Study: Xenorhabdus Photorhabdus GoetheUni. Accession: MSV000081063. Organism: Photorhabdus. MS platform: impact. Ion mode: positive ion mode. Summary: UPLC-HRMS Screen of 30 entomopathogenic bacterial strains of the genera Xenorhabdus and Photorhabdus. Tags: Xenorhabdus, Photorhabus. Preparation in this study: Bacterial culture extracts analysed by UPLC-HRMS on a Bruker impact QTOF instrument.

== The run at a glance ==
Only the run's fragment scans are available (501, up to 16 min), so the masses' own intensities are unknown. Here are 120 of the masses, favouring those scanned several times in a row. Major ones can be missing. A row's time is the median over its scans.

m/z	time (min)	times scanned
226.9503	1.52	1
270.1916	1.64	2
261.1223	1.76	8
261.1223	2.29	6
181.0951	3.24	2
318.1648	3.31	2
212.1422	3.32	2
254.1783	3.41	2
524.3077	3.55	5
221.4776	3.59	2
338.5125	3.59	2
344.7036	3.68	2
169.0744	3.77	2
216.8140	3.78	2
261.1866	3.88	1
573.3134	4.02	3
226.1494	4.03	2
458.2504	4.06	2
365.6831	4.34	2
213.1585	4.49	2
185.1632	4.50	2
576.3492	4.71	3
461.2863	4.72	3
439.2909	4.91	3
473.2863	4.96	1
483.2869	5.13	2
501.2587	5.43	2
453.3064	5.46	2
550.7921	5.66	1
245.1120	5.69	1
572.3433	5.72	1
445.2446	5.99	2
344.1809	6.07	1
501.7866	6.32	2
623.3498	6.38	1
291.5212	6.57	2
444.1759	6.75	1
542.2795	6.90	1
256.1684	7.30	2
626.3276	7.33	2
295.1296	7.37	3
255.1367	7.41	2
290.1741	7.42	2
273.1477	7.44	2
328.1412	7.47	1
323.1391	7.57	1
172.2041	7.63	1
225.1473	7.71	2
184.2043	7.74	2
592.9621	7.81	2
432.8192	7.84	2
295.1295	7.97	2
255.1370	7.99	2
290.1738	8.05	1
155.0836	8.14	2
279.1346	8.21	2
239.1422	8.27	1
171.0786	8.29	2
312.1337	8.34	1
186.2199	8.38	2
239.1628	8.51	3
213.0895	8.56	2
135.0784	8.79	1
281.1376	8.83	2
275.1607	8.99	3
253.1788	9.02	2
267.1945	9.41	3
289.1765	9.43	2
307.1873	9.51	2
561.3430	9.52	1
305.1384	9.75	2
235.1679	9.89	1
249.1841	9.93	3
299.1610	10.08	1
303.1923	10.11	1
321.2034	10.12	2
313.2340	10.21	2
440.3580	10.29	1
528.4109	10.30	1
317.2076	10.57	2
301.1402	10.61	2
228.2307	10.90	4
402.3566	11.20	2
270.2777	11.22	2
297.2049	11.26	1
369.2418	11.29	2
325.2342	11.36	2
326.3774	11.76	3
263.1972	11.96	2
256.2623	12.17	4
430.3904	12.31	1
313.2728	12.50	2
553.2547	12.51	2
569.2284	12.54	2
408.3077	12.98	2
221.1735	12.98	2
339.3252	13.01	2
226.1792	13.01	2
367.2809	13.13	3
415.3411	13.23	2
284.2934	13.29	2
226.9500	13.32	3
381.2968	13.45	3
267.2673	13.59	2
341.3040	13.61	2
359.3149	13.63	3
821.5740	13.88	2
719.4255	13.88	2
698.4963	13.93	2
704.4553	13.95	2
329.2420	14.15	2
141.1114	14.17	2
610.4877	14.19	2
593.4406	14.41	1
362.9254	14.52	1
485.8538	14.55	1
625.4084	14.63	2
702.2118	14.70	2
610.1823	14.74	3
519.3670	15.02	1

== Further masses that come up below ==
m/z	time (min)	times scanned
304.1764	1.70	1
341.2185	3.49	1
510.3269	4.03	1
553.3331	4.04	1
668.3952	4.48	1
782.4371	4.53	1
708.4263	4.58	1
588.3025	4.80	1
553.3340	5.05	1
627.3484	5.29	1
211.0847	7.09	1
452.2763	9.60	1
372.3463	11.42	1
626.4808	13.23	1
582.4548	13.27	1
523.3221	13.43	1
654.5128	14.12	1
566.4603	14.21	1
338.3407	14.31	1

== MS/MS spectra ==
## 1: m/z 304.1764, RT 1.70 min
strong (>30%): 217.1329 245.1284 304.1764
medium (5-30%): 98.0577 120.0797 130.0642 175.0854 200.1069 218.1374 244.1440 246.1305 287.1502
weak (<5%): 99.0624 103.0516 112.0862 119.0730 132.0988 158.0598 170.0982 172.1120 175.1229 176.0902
Likely N=C(N)NCCCC1NC(=O)C(Cc2ccccc2)NC1=O or a close isomer (C15H21N5O2, [M+H]+).
Fragment ions: 103.0516 C8H7+ | 120.0797 C8H10N+ | 130.0642 C9H8N+ | 172.1120 C12H14N+ | 175.0854 C10H11N2O+ | 200.1069 C13H14NO+ | 217.1329 C13H17N2O+ (loss of C2H5N3O) | 244.1440 C14H18N3O+ (loss of CH4N2O) | 245.1284 C14H17N2O2+ (loss of CH5N3) | 287.1502 C15H19N4O2+ (loss of NH3) | 304.1764 precursor

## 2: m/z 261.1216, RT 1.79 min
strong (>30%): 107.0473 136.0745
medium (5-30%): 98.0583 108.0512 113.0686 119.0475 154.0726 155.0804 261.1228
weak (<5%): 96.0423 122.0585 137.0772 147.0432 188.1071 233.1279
cyclo(tyrosyl-prolyl), C14H16N2O3, [M+H]+, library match (level 2). SMILES O=C1C(Cc2ccc(O)cc2)N=C(O)C2CCCN12.
Fragment ions: 98.0583 C5H8NO+ | 107.0473 C7H7O+ hydroxybenzyl | 113.0686 C5H9N2O+ | 119.0475 C8H7O+ | 136.0745 C8H10NO+ tyrosine immonium | 147.0432 C9H7O2+ | 155.0804 C7H11N2O2+ (piece *C1N=C(O)C2CCCN2C1=O) | 188.1071 C12H14NO+ (loss of C2H3NO2) | 233.1279 C13H17N2O2+ (loss of CO) | 261.1228 precursor

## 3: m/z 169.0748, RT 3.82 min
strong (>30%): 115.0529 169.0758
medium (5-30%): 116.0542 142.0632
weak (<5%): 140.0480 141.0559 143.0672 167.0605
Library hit: Norharman; C11H8N2; [M+H]+; c1ccc2c(c1)[nH]c1cnccc12. Alternative with the same formula: Carboline (c1ccc2c(c1)[nH]c1ncccc12).
Fragment ions: 115.0529 C9H7+ (loss of C2H2N2) | 140.0480 C10H6N+ (loss of CH3N) | 142.0632 C10H8N+ (loss of HCN) | 169.0758 precursor

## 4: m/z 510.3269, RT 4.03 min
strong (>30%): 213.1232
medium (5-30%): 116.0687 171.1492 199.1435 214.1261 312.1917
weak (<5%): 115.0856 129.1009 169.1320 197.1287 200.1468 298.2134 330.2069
Likely CC(C)C(N)C(=O)NC(C(=O)NC(C(=O)N1CCCC1C(=O)N1CCCC1C(=O)O)C(C)C)C(C)C or a close isomer (C25H43N5O6, [M+H]+).
Fragment ions: 116.0687 C5H10NO2+ | 171.1492 C9H19N2O+ | 199.1435 C10H19N2O2+ | 312.1917 C15H26N3O4+

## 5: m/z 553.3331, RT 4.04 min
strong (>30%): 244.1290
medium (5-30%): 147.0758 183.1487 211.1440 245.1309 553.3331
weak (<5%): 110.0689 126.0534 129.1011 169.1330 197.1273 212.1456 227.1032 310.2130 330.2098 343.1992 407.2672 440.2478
[M+H]+ of C26H44N6O7; a weak lead is CC(C)CC(N)C(=O)N1CCCC1C(=O)NC(C(=O)N1CCCC1C(=O)NC(CCC(N)=O)C(=O)O)C(C)C or something close to it.
Fragment ions: 147.0758 C5H11N2O3+ | 183.1487 C10H19N2O+ | 553.3331 precursor

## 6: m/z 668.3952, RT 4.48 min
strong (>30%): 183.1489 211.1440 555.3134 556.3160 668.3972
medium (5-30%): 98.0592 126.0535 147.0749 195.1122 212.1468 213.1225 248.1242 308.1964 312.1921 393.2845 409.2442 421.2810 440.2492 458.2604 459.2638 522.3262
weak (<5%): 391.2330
[M+H]+ of C31H53N7O9; a weak lead is CCC(C)C(N)C(=O)N1CCCC1C(=O)N1CCCC1C(=O)NC(CC(C)C)C(=O)NC(C(=O)NC(CCC(N)=O)C(=O)O)C(C)O or something close to it.
Fragment ions: 98.0592 C5H8NO+ | 126.0535 C6H8NO2+ | 147.0749 C5H11N2O3+ | 183.1489 C10H19N2O+ | 195.1122 C10H15N2O2+ | 213.1225 C10H17N2O3+ | 409.2442 C20H33N4O5+ | 421.2810 C22H37N4O4+ | 440.2492 C20H34N5O6+ | 522.3262 C26H44N5O6+ | 668.3972 precursor
Structure candidates for C31H53N7O9 [M+H]+, most likely first: 0.37 CCC(C)C(N)C(=O)N1CCCC1C(=O)N1CCCC1C(=O)NC(CC(C)C)C(=O)NC(C(=O)NC(CCC(N)=O)C(=O)O)C(C)O | 0.03 CCC(C)C(N)C(=O)N1CCCC1C(=O)N1CCCC1C(=O)NC(C(=O)NC(C(=O)NC(CCC(N)=O)C(=O)O)C(C)O)C(C)CC (in silico) | 0.60 not listed

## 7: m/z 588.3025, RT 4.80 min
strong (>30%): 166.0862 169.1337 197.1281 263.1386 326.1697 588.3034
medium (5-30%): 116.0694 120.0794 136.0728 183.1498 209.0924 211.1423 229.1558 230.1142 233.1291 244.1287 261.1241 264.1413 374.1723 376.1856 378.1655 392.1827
Likely CC(C)C(NC(=O)C1CCCN1)C(=O)NC(CCC(=O)O)C(=O)N1CCCC1C(=O)NC(Cc1ccccc1)C(=O)O or a close isomer (C29H41N5O8, [M+H]+).
Fragment ions: 116.0694 C5H10NO2+ | 120.0794 C8H10N+ | 166.0862 C9H12NO2+ | 169.1337 C9H17N2O+ | 197.1281 C10H17N2O2+ | 211.1423 C11H19N2O2+ | 229.1558 C16H21O+ | 230.1142 C14H16NO2+ | 233.1291 C18H17+ | 261.1241 C19H17O+ | 392.1827 C24H26NO4+ | 588.3034 precursor

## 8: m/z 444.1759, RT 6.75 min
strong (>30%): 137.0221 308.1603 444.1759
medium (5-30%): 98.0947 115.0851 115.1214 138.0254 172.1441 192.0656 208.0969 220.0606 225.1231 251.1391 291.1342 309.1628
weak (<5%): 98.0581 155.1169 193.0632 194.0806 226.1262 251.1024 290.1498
Likely Photobactin, CC1OC(c2cccc(O)c2O)=NC1C(=O)NCCCCNC(=O)c1cccc(O)c1O (C22H25N3O7, [M+H]+).
Fragment ions: 98.0947 C6H12N+ | 115.0851 C5H11N2O+ | 115.1214 C6H15N2+ | 137.0221 C7H5O3+ (piece *C(=O)c1cccc(O)c1O) | 155.1169 C8H15N2O+ | 192.0656 C10H10NO3+ | 444.1759 precursor
Structure candidates for C22H25N3O7 [M+H]+, most likely first: 0.76 Photobactin, CC1OC(c2cccc(O)c2O)=NC1C(=O)NCCCCNC(=O)c1cccc(O)c1O | 0.24 not listed

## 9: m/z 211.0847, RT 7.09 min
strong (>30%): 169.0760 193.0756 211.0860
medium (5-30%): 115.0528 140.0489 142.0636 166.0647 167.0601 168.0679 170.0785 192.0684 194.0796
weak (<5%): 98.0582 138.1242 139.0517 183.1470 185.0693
Tentative: 1-acetyl beta carboline (C13H10N2O, [M+H]+), CC(=O)c1nccc2c1[nH]c1ccccc12, or a close isomer.
Fragment ions: 166.0647 C12H8N+ (loss of CH3NO) | 167.0601 C11H7N2+ (loss of C2H4O) | 169.0760 C11H9N2+ (loss of C2H2O) | 185.0693 C11H9N2O+ (loss of C2H2) | 193.0756 C13H9N2+ (loss of H2O) | 211.0860 precursor

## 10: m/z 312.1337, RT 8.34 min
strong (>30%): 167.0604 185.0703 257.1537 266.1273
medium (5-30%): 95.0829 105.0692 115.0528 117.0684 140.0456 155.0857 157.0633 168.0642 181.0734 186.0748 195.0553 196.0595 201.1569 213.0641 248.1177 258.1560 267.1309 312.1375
[M+H]+ of C17H17N3O3; best candidate, uncertain: CC(C)C(NC(=O)c1cc2c(cn1)[nH]c1ccccc12)C(=O)O.
Fragment ions: 95.0829 C7H11+ | 105.0692 C8H9+ | 115.0528 C9H7+ | 117.0684 C9H9+ | 155.0857 C12H11+ | 157.0633 C11H9O+ | 167.0604 C11H7N2+ | 181.0734 C12H9N2+ | 185.0703 C11H9N2O+ | 195.0553 C12H7N2O+ | 213.0641 C12H9N2O2+ (loss of C5H9NO) | 248.1177 C16H14N3+ (loss of CH2O2 + H2O) | 266.1273 C16H16N3O+ (loss of CH2O2)
Structure candidates for C17H17N3O3 [M+H]+, most likely first: 0.53 CC(C)C(NC(=O)c1cc2c(cn1)[nH]c1ccccc12)C(=O)O | 0.05 CC(C)C(NC(=O)c1nccc2c1[nH]c1ccccc12)C(=O)O (in silico) | 0.42 not listed

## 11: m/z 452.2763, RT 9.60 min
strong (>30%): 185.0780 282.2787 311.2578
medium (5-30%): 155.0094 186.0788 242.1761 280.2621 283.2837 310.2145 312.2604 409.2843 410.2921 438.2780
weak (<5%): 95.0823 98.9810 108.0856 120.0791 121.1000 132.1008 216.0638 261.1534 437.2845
Fragments are those of a lysophosphatidylethanolamine. Mass fits LPE 16:1, C21H42NO7P, as [M+H]+.
Fragment ions: 121.1000 C9H13+ | 132.1008 C6H14NO2+ | 155.0094 C3H8O5P+ | 185.0780 C9H13O4+ | 280.2621 C18H34NO+ | 282.2787 C18H36NO+ | 310.2145 C14H33NO4P+ | 311.2578 C19H35O3+

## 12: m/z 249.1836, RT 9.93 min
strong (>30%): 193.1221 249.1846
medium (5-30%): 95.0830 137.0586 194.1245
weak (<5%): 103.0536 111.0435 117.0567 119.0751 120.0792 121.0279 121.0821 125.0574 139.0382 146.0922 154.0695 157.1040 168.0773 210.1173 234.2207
Likely 3',5'-Bis(tert-butyl)-4'-hydroxyacetophenone, CC(=O)c1cc(C(C)(C)C)c(O)c(C(C)(C)C)c1 (C16H24O2, [M+H]+).
Fragment ions: 95.0830 C7H11+ | 137.0586 C8H9O2+ | 193.1221 C12H17O2+ (piece *c1cc(C(C)=O)cc(C(C)(C)C)c1O) | 249.1846 precursor
Structure candidates for C16H24O2 [M+H]+, most likely first: 0.82 3',5'-Bis(tert-butyl)-4'-hydroxyacetophenone, CC(=O)c1cc(C(C)(C)C)c(O)c(C(C)(C)C)c1 | 0.04 1-(3,5-dibutyl-4-hydroxyphenyl)ethanone, CCCCc1cc(C(C)=O)cc(CCCC)c1O | 0.14 not listed

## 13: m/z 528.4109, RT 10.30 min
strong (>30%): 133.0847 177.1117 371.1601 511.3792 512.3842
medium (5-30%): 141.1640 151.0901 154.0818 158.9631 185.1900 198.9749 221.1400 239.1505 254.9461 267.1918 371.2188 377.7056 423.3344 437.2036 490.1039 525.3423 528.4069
[M+NH4]+ of C26H54O9; a weak lead is CCCCCCCCCCOCCOCCOCCOCCOCCOCCOCCOCCO or something close to it.
Fragment ions: 133.0847 C6H13O3+ | 141.1640 C10H21+ | 177.1117 C8H17O4+ | 185.1900 C12H25O+ | 267.1918 C16H27O3+ | 511.3792 C26H55O9+ (loss of NH3) | 528.4069 precursor

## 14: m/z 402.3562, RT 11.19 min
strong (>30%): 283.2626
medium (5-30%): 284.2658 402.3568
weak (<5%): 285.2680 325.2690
Likely 2-hexadecanoyloxyethyl-bis(2-hydroxyethyl)-methylazanium, CCCCCCCCCCCCCCCC(=O)OCC[N+](C)(CCO)CCO or a close isomer (C23H48NO4, [M]+).
Fragment ions: 283.2626 C18H35O2+ | 402.3568 precursor

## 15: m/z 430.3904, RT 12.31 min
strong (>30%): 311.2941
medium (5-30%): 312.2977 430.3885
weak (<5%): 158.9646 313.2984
[M]+ of C25H52NO4; a weak lead is bis(2-hydroxyethyl)-methyl-(2-octadecanoyloxyethyl)azanium, CCCCCCCCCCCCCCCCCC(=O)OCC[N+](C)(CCO)CCO or something close to it.
Fragment ions: 311.2941 C20H39O2+ | 430.3885 precursor

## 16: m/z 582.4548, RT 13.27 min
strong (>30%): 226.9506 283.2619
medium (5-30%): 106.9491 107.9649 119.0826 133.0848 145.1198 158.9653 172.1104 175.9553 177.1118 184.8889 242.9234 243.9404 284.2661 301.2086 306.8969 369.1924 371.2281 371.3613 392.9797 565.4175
[M+NH4]+ of C30H60O9; a weak lead is CCCCCCCCCCCCCCCC(=O)OCCOCCOCCOCCOCCOCCOCCO or something close to it. A better scan would help confirm this.
Fragment ions: 119.0826 C9H11+ | 133.0848 C6H13O3+ | 145.1198 C8H17O2+ | 172.1104 C12H14N+ | 177.1118 C8H17O4+ | 283.2619 C18H35O2+ | 371.2281 C16H35O9+ | 371.3613 C27H47+

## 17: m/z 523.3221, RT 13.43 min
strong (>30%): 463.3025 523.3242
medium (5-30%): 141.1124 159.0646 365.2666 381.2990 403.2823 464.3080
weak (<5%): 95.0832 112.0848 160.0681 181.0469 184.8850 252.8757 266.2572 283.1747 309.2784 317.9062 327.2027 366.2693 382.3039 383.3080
[M+Na]+ of C27H48O8; a weak lead is 2,3-diacetyloxypropyl 12-acetyloxyoctadecanoate, CCCCCCC(CCCCCCCCCCC(=O)OCC(COC(C)=O)OC(C)=O)OC(C)=O or something close to it.
Fragment ions: 159.0646 C7H11O4+ | 283.1747 C12H27O7+ | 309.2784 C20H37O2+ | 381.2990 C23H41O4+ | 523.3242 precursor
Structure candidates for C27H48O8 [M+Na]+, most likely first: 0.37 2,3-diacetyloxypropyl 12-acetyloxyoctadecanoate, CCCCCCC(CCCCCCCCCCC(=O)OCC(COC(C)=O)OC(C)=O)OC(C)=O | 0.07 1,3-diacetyloxypropan-2-yl 12-acetyloxyoctadecanoate, CCCCCCC(CCCCCCCCCCC(=O)OC(COC(C)=O)COC(C)=O)OC(C)=O | 0.06 CCCCCCCC(CCCCCCCCCC(=O)OCC(COC(C)=O)OC(C)=O)OC(C)=O | 0.03 2,3-diacetyloxypropyl 3-acetyloxyoctadecanoate, CCCCCCCCCCCCCCCC(CC(=O)OCC(COC(C)=O)OC(C)=O)OC(C)=O | 0.47 not listed

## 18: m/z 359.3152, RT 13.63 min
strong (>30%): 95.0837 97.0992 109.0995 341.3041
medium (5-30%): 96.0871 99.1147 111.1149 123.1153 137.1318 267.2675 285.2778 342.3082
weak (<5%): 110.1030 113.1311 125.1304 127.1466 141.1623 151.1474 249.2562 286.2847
[M+H]+ of MG 18:0, C21H42O4.
Fragment ions: 95.0837 C7H11+ | 97.0992 C7H13+ | 99.1147 C7H15+ | 109.0995 C8H13+ | 111.1149 C8H15+ | 123.1153 C9H15+ | 137.1318 C10H17+ | 267.2675 C18H35O+ (loss of C3H8O3) | 285.2778 C18H37O2+ (loss of C3H6O2) | 341.3041 C21H41O3+ (loss of H2O)

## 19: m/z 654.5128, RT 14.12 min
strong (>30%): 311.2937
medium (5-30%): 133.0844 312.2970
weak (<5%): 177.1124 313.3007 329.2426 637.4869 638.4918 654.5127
Likely CCCCCCCCCCCCCCCCCC(=O)OCCOCCOCCOCCOCCOCCOCCOCCO or a close isomer (C34H68O10, [M+NH4]+).
Fragment ions: 311.2937 C20H39O2+ | 637.4869 C34H69O10+ (loss of NH3) | 654.5127 precursor

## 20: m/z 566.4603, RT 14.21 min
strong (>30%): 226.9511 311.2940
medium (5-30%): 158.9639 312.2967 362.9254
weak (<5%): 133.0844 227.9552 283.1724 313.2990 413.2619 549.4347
[M+NH4]+ of C30H60O8; a weak lead is CCCCCCCCCCCCCCCCCC(=O)OCCOCCOCCOCCOCCOCCO or something close to it. Class: Fatty Acyls.
Fragment ions: 311.2940 C20H39O2+

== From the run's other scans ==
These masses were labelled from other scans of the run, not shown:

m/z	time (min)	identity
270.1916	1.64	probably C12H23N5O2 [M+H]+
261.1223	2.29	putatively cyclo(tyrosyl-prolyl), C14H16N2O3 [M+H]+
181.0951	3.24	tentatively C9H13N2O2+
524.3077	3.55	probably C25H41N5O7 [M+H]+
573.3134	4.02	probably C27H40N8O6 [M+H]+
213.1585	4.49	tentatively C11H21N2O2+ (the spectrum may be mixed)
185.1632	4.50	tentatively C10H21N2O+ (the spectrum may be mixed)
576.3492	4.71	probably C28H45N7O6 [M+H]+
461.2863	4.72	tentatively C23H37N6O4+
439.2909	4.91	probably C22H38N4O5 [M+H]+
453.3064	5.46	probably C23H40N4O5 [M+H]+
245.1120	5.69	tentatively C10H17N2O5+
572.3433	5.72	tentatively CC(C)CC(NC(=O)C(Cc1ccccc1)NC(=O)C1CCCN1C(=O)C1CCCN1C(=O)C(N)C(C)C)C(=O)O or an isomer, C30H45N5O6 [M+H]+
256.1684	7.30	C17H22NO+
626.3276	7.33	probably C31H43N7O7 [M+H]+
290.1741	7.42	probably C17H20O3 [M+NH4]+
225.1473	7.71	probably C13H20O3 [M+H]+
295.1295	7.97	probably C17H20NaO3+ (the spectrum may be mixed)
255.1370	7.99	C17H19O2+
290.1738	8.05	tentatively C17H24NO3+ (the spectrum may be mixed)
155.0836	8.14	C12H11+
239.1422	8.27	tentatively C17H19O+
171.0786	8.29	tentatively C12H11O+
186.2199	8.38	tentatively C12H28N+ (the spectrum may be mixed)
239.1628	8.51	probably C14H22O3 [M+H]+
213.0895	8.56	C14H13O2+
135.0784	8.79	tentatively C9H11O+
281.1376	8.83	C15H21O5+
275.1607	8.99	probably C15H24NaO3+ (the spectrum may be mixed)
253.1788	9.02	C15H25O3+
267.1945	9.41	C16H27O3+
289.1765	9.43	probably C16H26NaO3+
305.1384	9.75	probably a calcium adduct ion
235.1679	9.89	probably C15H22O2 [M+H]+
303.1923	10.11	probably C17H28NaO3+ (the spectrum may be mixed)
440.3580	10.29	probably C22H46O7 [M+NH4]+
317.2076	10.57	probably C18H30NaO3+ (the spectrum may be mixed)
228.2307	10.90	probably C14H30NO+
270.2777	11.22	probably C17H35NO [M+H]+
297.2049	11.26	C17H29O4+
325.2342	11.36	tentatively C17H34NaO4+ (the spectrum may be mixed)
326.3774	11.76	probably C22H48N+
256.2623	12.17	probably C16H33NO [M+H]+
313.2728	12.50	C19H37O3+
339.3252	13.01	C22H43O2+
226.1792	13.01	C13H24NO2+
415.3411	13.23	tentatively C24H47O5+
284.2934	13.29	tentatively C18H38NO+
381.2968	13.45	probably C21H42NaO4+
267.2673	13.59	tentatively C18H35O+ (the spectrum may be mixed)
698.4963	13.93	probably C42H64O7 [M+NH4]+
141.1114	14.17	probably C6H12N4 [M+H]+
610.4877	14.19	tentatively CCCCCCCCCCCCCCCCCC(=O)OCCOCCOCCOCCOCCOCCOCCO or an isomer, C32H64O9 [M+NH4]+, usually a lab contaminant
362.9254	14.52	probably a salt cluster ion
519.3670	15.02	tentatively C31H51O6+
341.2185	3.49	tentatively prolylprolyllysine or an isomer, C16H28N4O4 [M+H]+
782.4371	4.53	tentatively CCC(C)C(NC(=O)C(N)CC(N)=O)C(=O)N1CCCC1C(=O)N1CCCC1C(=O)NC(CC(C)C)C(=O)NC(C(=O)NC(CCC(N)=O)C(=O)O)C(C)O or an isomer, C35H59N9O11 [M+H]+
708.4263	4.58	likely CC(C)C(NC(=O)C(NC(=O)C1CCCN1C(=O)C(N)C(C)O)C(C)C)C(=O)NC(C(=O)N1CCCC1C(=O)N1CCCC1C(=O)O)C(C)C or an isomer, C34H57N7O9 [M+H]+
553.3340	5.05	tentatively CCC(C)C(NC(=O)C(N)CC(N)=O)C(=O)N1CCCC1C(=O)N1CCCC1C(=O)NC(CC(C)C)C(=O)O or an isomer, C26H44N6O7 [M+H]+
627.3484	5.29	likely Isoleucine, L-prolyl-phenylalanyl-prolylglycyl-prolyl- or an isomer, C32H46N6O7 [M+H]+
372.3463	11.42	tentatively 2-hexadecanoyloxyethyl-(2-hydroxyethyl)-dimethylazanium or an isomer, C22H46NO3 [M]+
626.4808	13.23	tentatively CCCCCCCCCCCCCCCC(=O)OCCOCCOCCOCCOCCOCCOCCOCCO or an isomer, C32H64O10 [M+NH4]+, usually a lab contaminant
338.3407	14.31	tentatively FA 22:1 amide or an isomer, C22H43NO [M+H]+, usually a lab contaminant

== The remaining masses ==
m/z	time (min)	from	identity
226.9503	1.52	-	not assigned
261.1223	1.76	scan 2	putatively cyclo(tyrosyl-prolyl), C14H16N2O3 [M+H]+
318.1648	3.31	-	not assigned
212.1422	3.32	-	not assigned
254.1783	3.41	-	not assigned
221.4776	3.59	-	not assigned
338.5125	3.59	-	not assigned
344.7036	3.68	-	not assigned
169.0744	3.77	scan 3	putatively Norharman or an isomer, C11H8N2 [M+H]+
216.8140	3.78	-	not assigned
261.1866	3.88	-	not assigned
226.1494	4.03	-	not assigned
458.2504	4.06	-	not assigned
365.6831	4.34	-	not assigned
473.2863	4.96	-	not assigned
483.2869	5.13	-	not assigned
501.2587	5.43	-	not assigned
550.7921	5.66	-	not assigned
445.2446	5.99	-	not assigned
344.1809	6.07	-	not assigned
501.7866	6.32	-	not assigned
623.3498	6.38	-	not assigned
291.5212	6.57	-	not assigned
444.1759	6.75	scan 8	likely Photobactin, C22H25N3O7 [M+H]+
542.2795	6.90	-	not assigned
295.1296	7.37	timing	probably [M+Na]+ of the molecule that gives 290.1741 (C17H20O3)
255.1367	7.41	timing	probably [M+H-H2O]+ of the molecule that gives 290.1741 (C17H20O3)
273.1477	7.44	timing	probably [M+H]+ of the molecule that gives 290.1741 (C17H20O3)
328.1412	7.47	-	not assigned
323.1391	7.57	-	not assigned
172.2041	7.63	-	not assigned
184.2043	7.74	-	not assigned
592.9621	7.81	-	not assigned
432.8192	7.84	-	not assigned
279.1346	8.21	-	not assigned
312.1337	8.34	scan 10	tentatively CC(C)C(NC(=O)c1cc2c(cn1)[nH]c1ccccc12)C(=O)O, C17H17N3O3 [M+H]+
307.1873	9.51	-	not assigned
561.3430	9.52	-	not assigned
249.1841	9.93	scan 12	likely 3',5'-Bis(tert-butyl)-4'-hydroxyacetophenone, C16H24O2 [M+H]+, usually a lab contaminant
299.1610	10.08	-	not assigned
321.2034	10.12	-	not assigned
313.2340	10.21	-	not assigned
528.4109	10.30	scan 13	tentatively CCCCCCCCCCOCCOCCOCCOCCOCCOCCOCCOCCO or an isomer, C26H54O9 [M+NH4]+, usually a lab contaminant
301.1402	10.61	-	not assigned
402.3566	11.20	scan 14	likely 2-hexadecanoyloxyethyl-bis(2-hydroxyethyl)-methylazanium or an isomer, C23H48NO4 [M]+, usually a lab contaminant
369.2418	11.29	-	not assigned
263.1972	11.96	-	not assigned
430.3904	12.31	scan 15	tentatively bis(2-hydroxyethyl)-methyl-(2-octadecanoyloxyethyl)azanium or an isomer, C25H52NO4 [M]+, usually a lab contaminant
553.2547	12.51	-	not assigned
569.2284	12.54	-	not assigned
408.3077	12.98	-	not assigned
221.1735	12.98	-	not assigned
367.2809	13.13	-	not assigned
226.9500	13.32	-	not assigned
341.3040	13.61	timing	probably [M+H-H2O]+ of the molecule that gives 359.3149 (MG 18:0)
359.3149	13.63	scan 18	MG 18:0, C21H42O4 [M+H]+
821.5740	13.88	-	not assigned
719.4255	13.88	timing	probably [M+K]+ of the molecule that gives 698.4963 (C42H64O7)
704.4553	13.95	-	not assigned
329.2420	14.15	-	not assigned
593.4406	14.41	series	likely a PEG-type polymer or detergent, in a series with steps of C2H4O
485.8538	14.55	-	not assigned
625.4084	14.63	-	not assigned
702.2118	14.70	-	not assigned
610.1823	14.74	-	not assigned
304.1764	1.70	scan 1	likely N=C(N)NCCCC1NC(=O)C(Cc2ccccc2)NC1=O or an isomer, C15H21N5O2 [M+H]+
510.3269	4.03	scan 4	likely CC(C)C(N)C(=O)NC(C(=O)NC(C(=O)N1CCCC1C(=O)N1CCCC1C(=O)O)C(C)C)C(C)C or an isomer, C25H43N5O6 [M+H]+
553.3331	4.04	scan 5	tentatively CC(C)CC(N)C(=O)N1CCCC1C(=O)NC(C(=O)N1CCCC1C(=O)NC(CCC(N)=O)C(=O)O)C(C)C or an isomer, C26H44N6O7 [M+H]+
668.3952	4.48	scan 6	tentatively CCC(C)C(N)C(=O)N1CCCC1C(=O)N1CCCC1C(=O)NC(CC(C)C)C(=O)NC(C(=O)NC(CCC(N)=O)C(=O)O)C(C)O or an isomer, C31H53N7O9 [M+H]+
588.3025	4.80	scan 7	likely CC(C)C(NC(=O)C1CCCN1)C(=O)NC(CCC(=O)O)C(=O)N1CCCC1C(=O)NC(Cc1ccccc1)C(=O)O or an isomer, C29H41N5O8 [M+H]+
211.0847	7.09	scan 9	tentatively 1-acetyl beta carboline or an isomer, C13H10N2O [M+H]+
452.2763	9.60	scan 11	LPE 16:1, C21H42NO7P [M+H]+
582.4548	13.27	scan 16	tentatively CCCCCCCCCCCCCCCC(=O)OCCOCCOCCOCCOCCOCCOCCO or an isomer, C30H60O9 [M+NH4]+, usually a lab contaminant
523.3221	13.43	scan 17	tentatively 2,3-diacetyloxypropyl 12-acetyloxyoctadecanoate or an isomer, C27H48O8 [M+Na]+
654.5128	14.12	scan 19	likely CCCCCCCCCCCCCCCCCC(=O)OCCOCCOCCOCCOCCOCCOCCOCCO or an isomer, C34H68O10 [M+NH4]+, usually a lab contaminant
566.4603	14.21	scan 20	tentatively CCCCCCCCCCCCCCCCCC(=O)OCCOCCOCCOCCOCCOCCO or an isomer, C30H60O8 [M+NH4]+, usually a lab contaminant

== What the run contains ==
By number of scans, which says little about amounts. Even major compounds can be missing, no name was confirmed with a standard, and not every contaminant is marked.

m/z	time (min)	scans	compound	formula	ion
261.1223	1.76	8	putatively cyclo(tyrosyl-prolyl)	C14H16N2O3	[M+H]+
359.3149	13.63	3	MG 18:0	C21H42O4	[M+H]+
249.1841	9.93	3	likely 3',5'-Bis(tert-butyl)-4'-hydroxyacetophenone, usually a lab contaminant	C16H24O2	[M+H]+
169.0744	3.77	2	putatively Norharman or an isomer	C11H8N2	[M+H]+
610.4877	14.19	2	tentatively CCCCCCCCCCCCCCCCCC(=O)OCCOCCOCCOCCOCCOCCOCCO or an isomer, usually a lab contaminant	C32H64O9	[M+NH4]+
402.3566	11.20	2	likely 2-hexadecanoyloxyethyl-bis(2-hydroxyethyl)-methylazanium or an isomer, usually a lab contaminant	C23H48NO4	[M]+
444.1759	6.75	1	likely Photobactin	C22H25N3O7	[M+H]+
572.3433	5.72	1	tentatively CC(C)CC(NC(=O)C(Cc1ccccc1)NC(=O)C1CCCN1C(=O)C1CCCN1C(=O)C(N)C(C)C)C(=O)O or an isomer	C30H45N5O6	[M+H]+
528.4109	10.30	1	tentatively CCCCCCCCCCOCCOCCOCCOCCOCCOCCOCCOCCO or an isomer, usually a lab contaminant	C26H54O9	[M+NH4]+
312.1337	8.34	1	tentatively CC(C)C(NC(=O)c1cc2c(cn1)[nH]c1ccccc12)C(=O)O	C17H17N3O3	[M+H]+
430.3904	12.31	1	tentatively bis(2-hydroxyethyl)-methyl-(2-octadecanoyloxyethyl)azanium or an isomer, usually a lab contaminant	C25H52NO4	[M]+
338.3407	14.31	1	tentatively FA 22:1 amide or an isomer, usually a lab contaminant	C22H43NO	[M+H]+
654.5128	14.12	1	likely CCCCCCCCCCCCCCCCCC(=O)OCCOCCOCCOCCOCCOCCOCCOCCO or an isomer, usually a lab contaminant	C34H68O10	[M+NH4]+
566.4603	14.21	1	tentatively CCCCCCCCCCCCCCCCCC(=O)OCCOCCOCCOCCOCCOCCO or an isomer, usually a lab contaminant	C30H60O8	[M+NH4]+
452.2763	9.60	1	LPE 16:1	C21H42NO7P	[M+H]+
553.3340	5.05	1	tentatively CCC(C)C(NC(=O)C(N)CC(N)=O)C(=O)N1CCCC1C(=O)N1CCCC1C(=O)NC(CC(C)C)C(=O)O or an isomer	C26H44N6O7	[M+H]+
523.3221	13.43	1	tentatively 2,3-diacetyloxypropyl 12-acetyloxyoctadecanoate or an isomer	C27H48O8	[M+Na]+
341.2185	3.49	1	tentatively prolylprolyllysine or an isomer	C16H28N4O4	[M+H]+
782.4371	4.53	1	tentatively CCC(C)C(NC(=O)C(N)CC(N)=O)C(=O)N1CCCC1C(=O)N1CCCC1C(=O)NC(CC(C)C)C(=O)NC(C(=O)NC(CCC(N)=O)C(=O)O)C(C)O or an isomer	C35H59N9O11	[M+H]+
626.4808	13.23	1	tentatively CCCCCCCCCCCCCCCC(=O)OCCOCCOCCOCCOCCOCCOCCOCCO or an isomer, usually a lab contaminant	C32H64O10	[M+NH4]+
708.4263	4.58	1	likely CC(C)C(NC(=O)C(NC(=O)C1CCCN1C(=O)C(N)C(C)O)C(C)C)C(=O)NC(C(=O)N1CCCC1C(=O)N1CCCC1C(=O)O)C(C)C or an isomer	C34H57N7O9	[M+H]+
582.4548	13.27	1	tentatively CCCCCCCCCCCCCCCC(=O)OCCOCCOCCOCCOCCOCCOCCO or an isomer, usually a lab contaminant	C30H60O9	[M+NH4]+
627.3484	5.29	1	likely Isoleucine, L-prolyl-phenylalanyl-prolylglycyl-prolyl- or an isomer	C32H46N6O7	[M+H]+
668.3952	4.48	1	tentatively CCC(C)C(N)C(=O)N1CCCC1C(=O)N1CCCC1C(=O)NC(CC(C)C)C(=O)NC(C(=O)NC(CCC(N)=O)C(=O)O)C(C)O or an isomer	C31H53N7O9	[M+H]+
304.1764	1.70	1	likely N=C(N)NCCCC1NC(=O)C(Cc2ccccc2)NC1=O or an isomer	C15H21N5O2	[M+H]+
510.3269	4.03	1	likely CC(C)C(N)C(=O)NC(C(=O)NC(C(=O)N1CCCC1C(=O)N1CCCC1C(=O)O)C(C)C)C(C)C or an isomer	C25H43N5O6	[M+H]+
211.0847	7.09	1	tentatively 1-acetyl beta carboline or an isomer	C13H10N2O	[M+H]+
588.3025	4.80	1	likely CC(C)C(NC(=O)C1CCCN1)C(=O)NC(CCC(=O)O)C(=O)N1CCCC1C(=O)NC(Cc1ccccc1)C(=O)O or an isomer	C29H41N5O8	[M+H]+
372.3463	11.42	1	tentatively 2-hexadecanoyloxyethyl-(2-hydroxyethyl)-dimethylazanium or an isomer	C22H46NO3	[M]+
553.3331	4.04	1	tentatively CC(C)CC(N)C(=O)N1CCCC1C(=O)NC(C(=O)N1CCCC1C(=O)NC(CCC(N)=O)C(=O)O)C(C)C or an isomer	C26H44N6O7	[M+H]+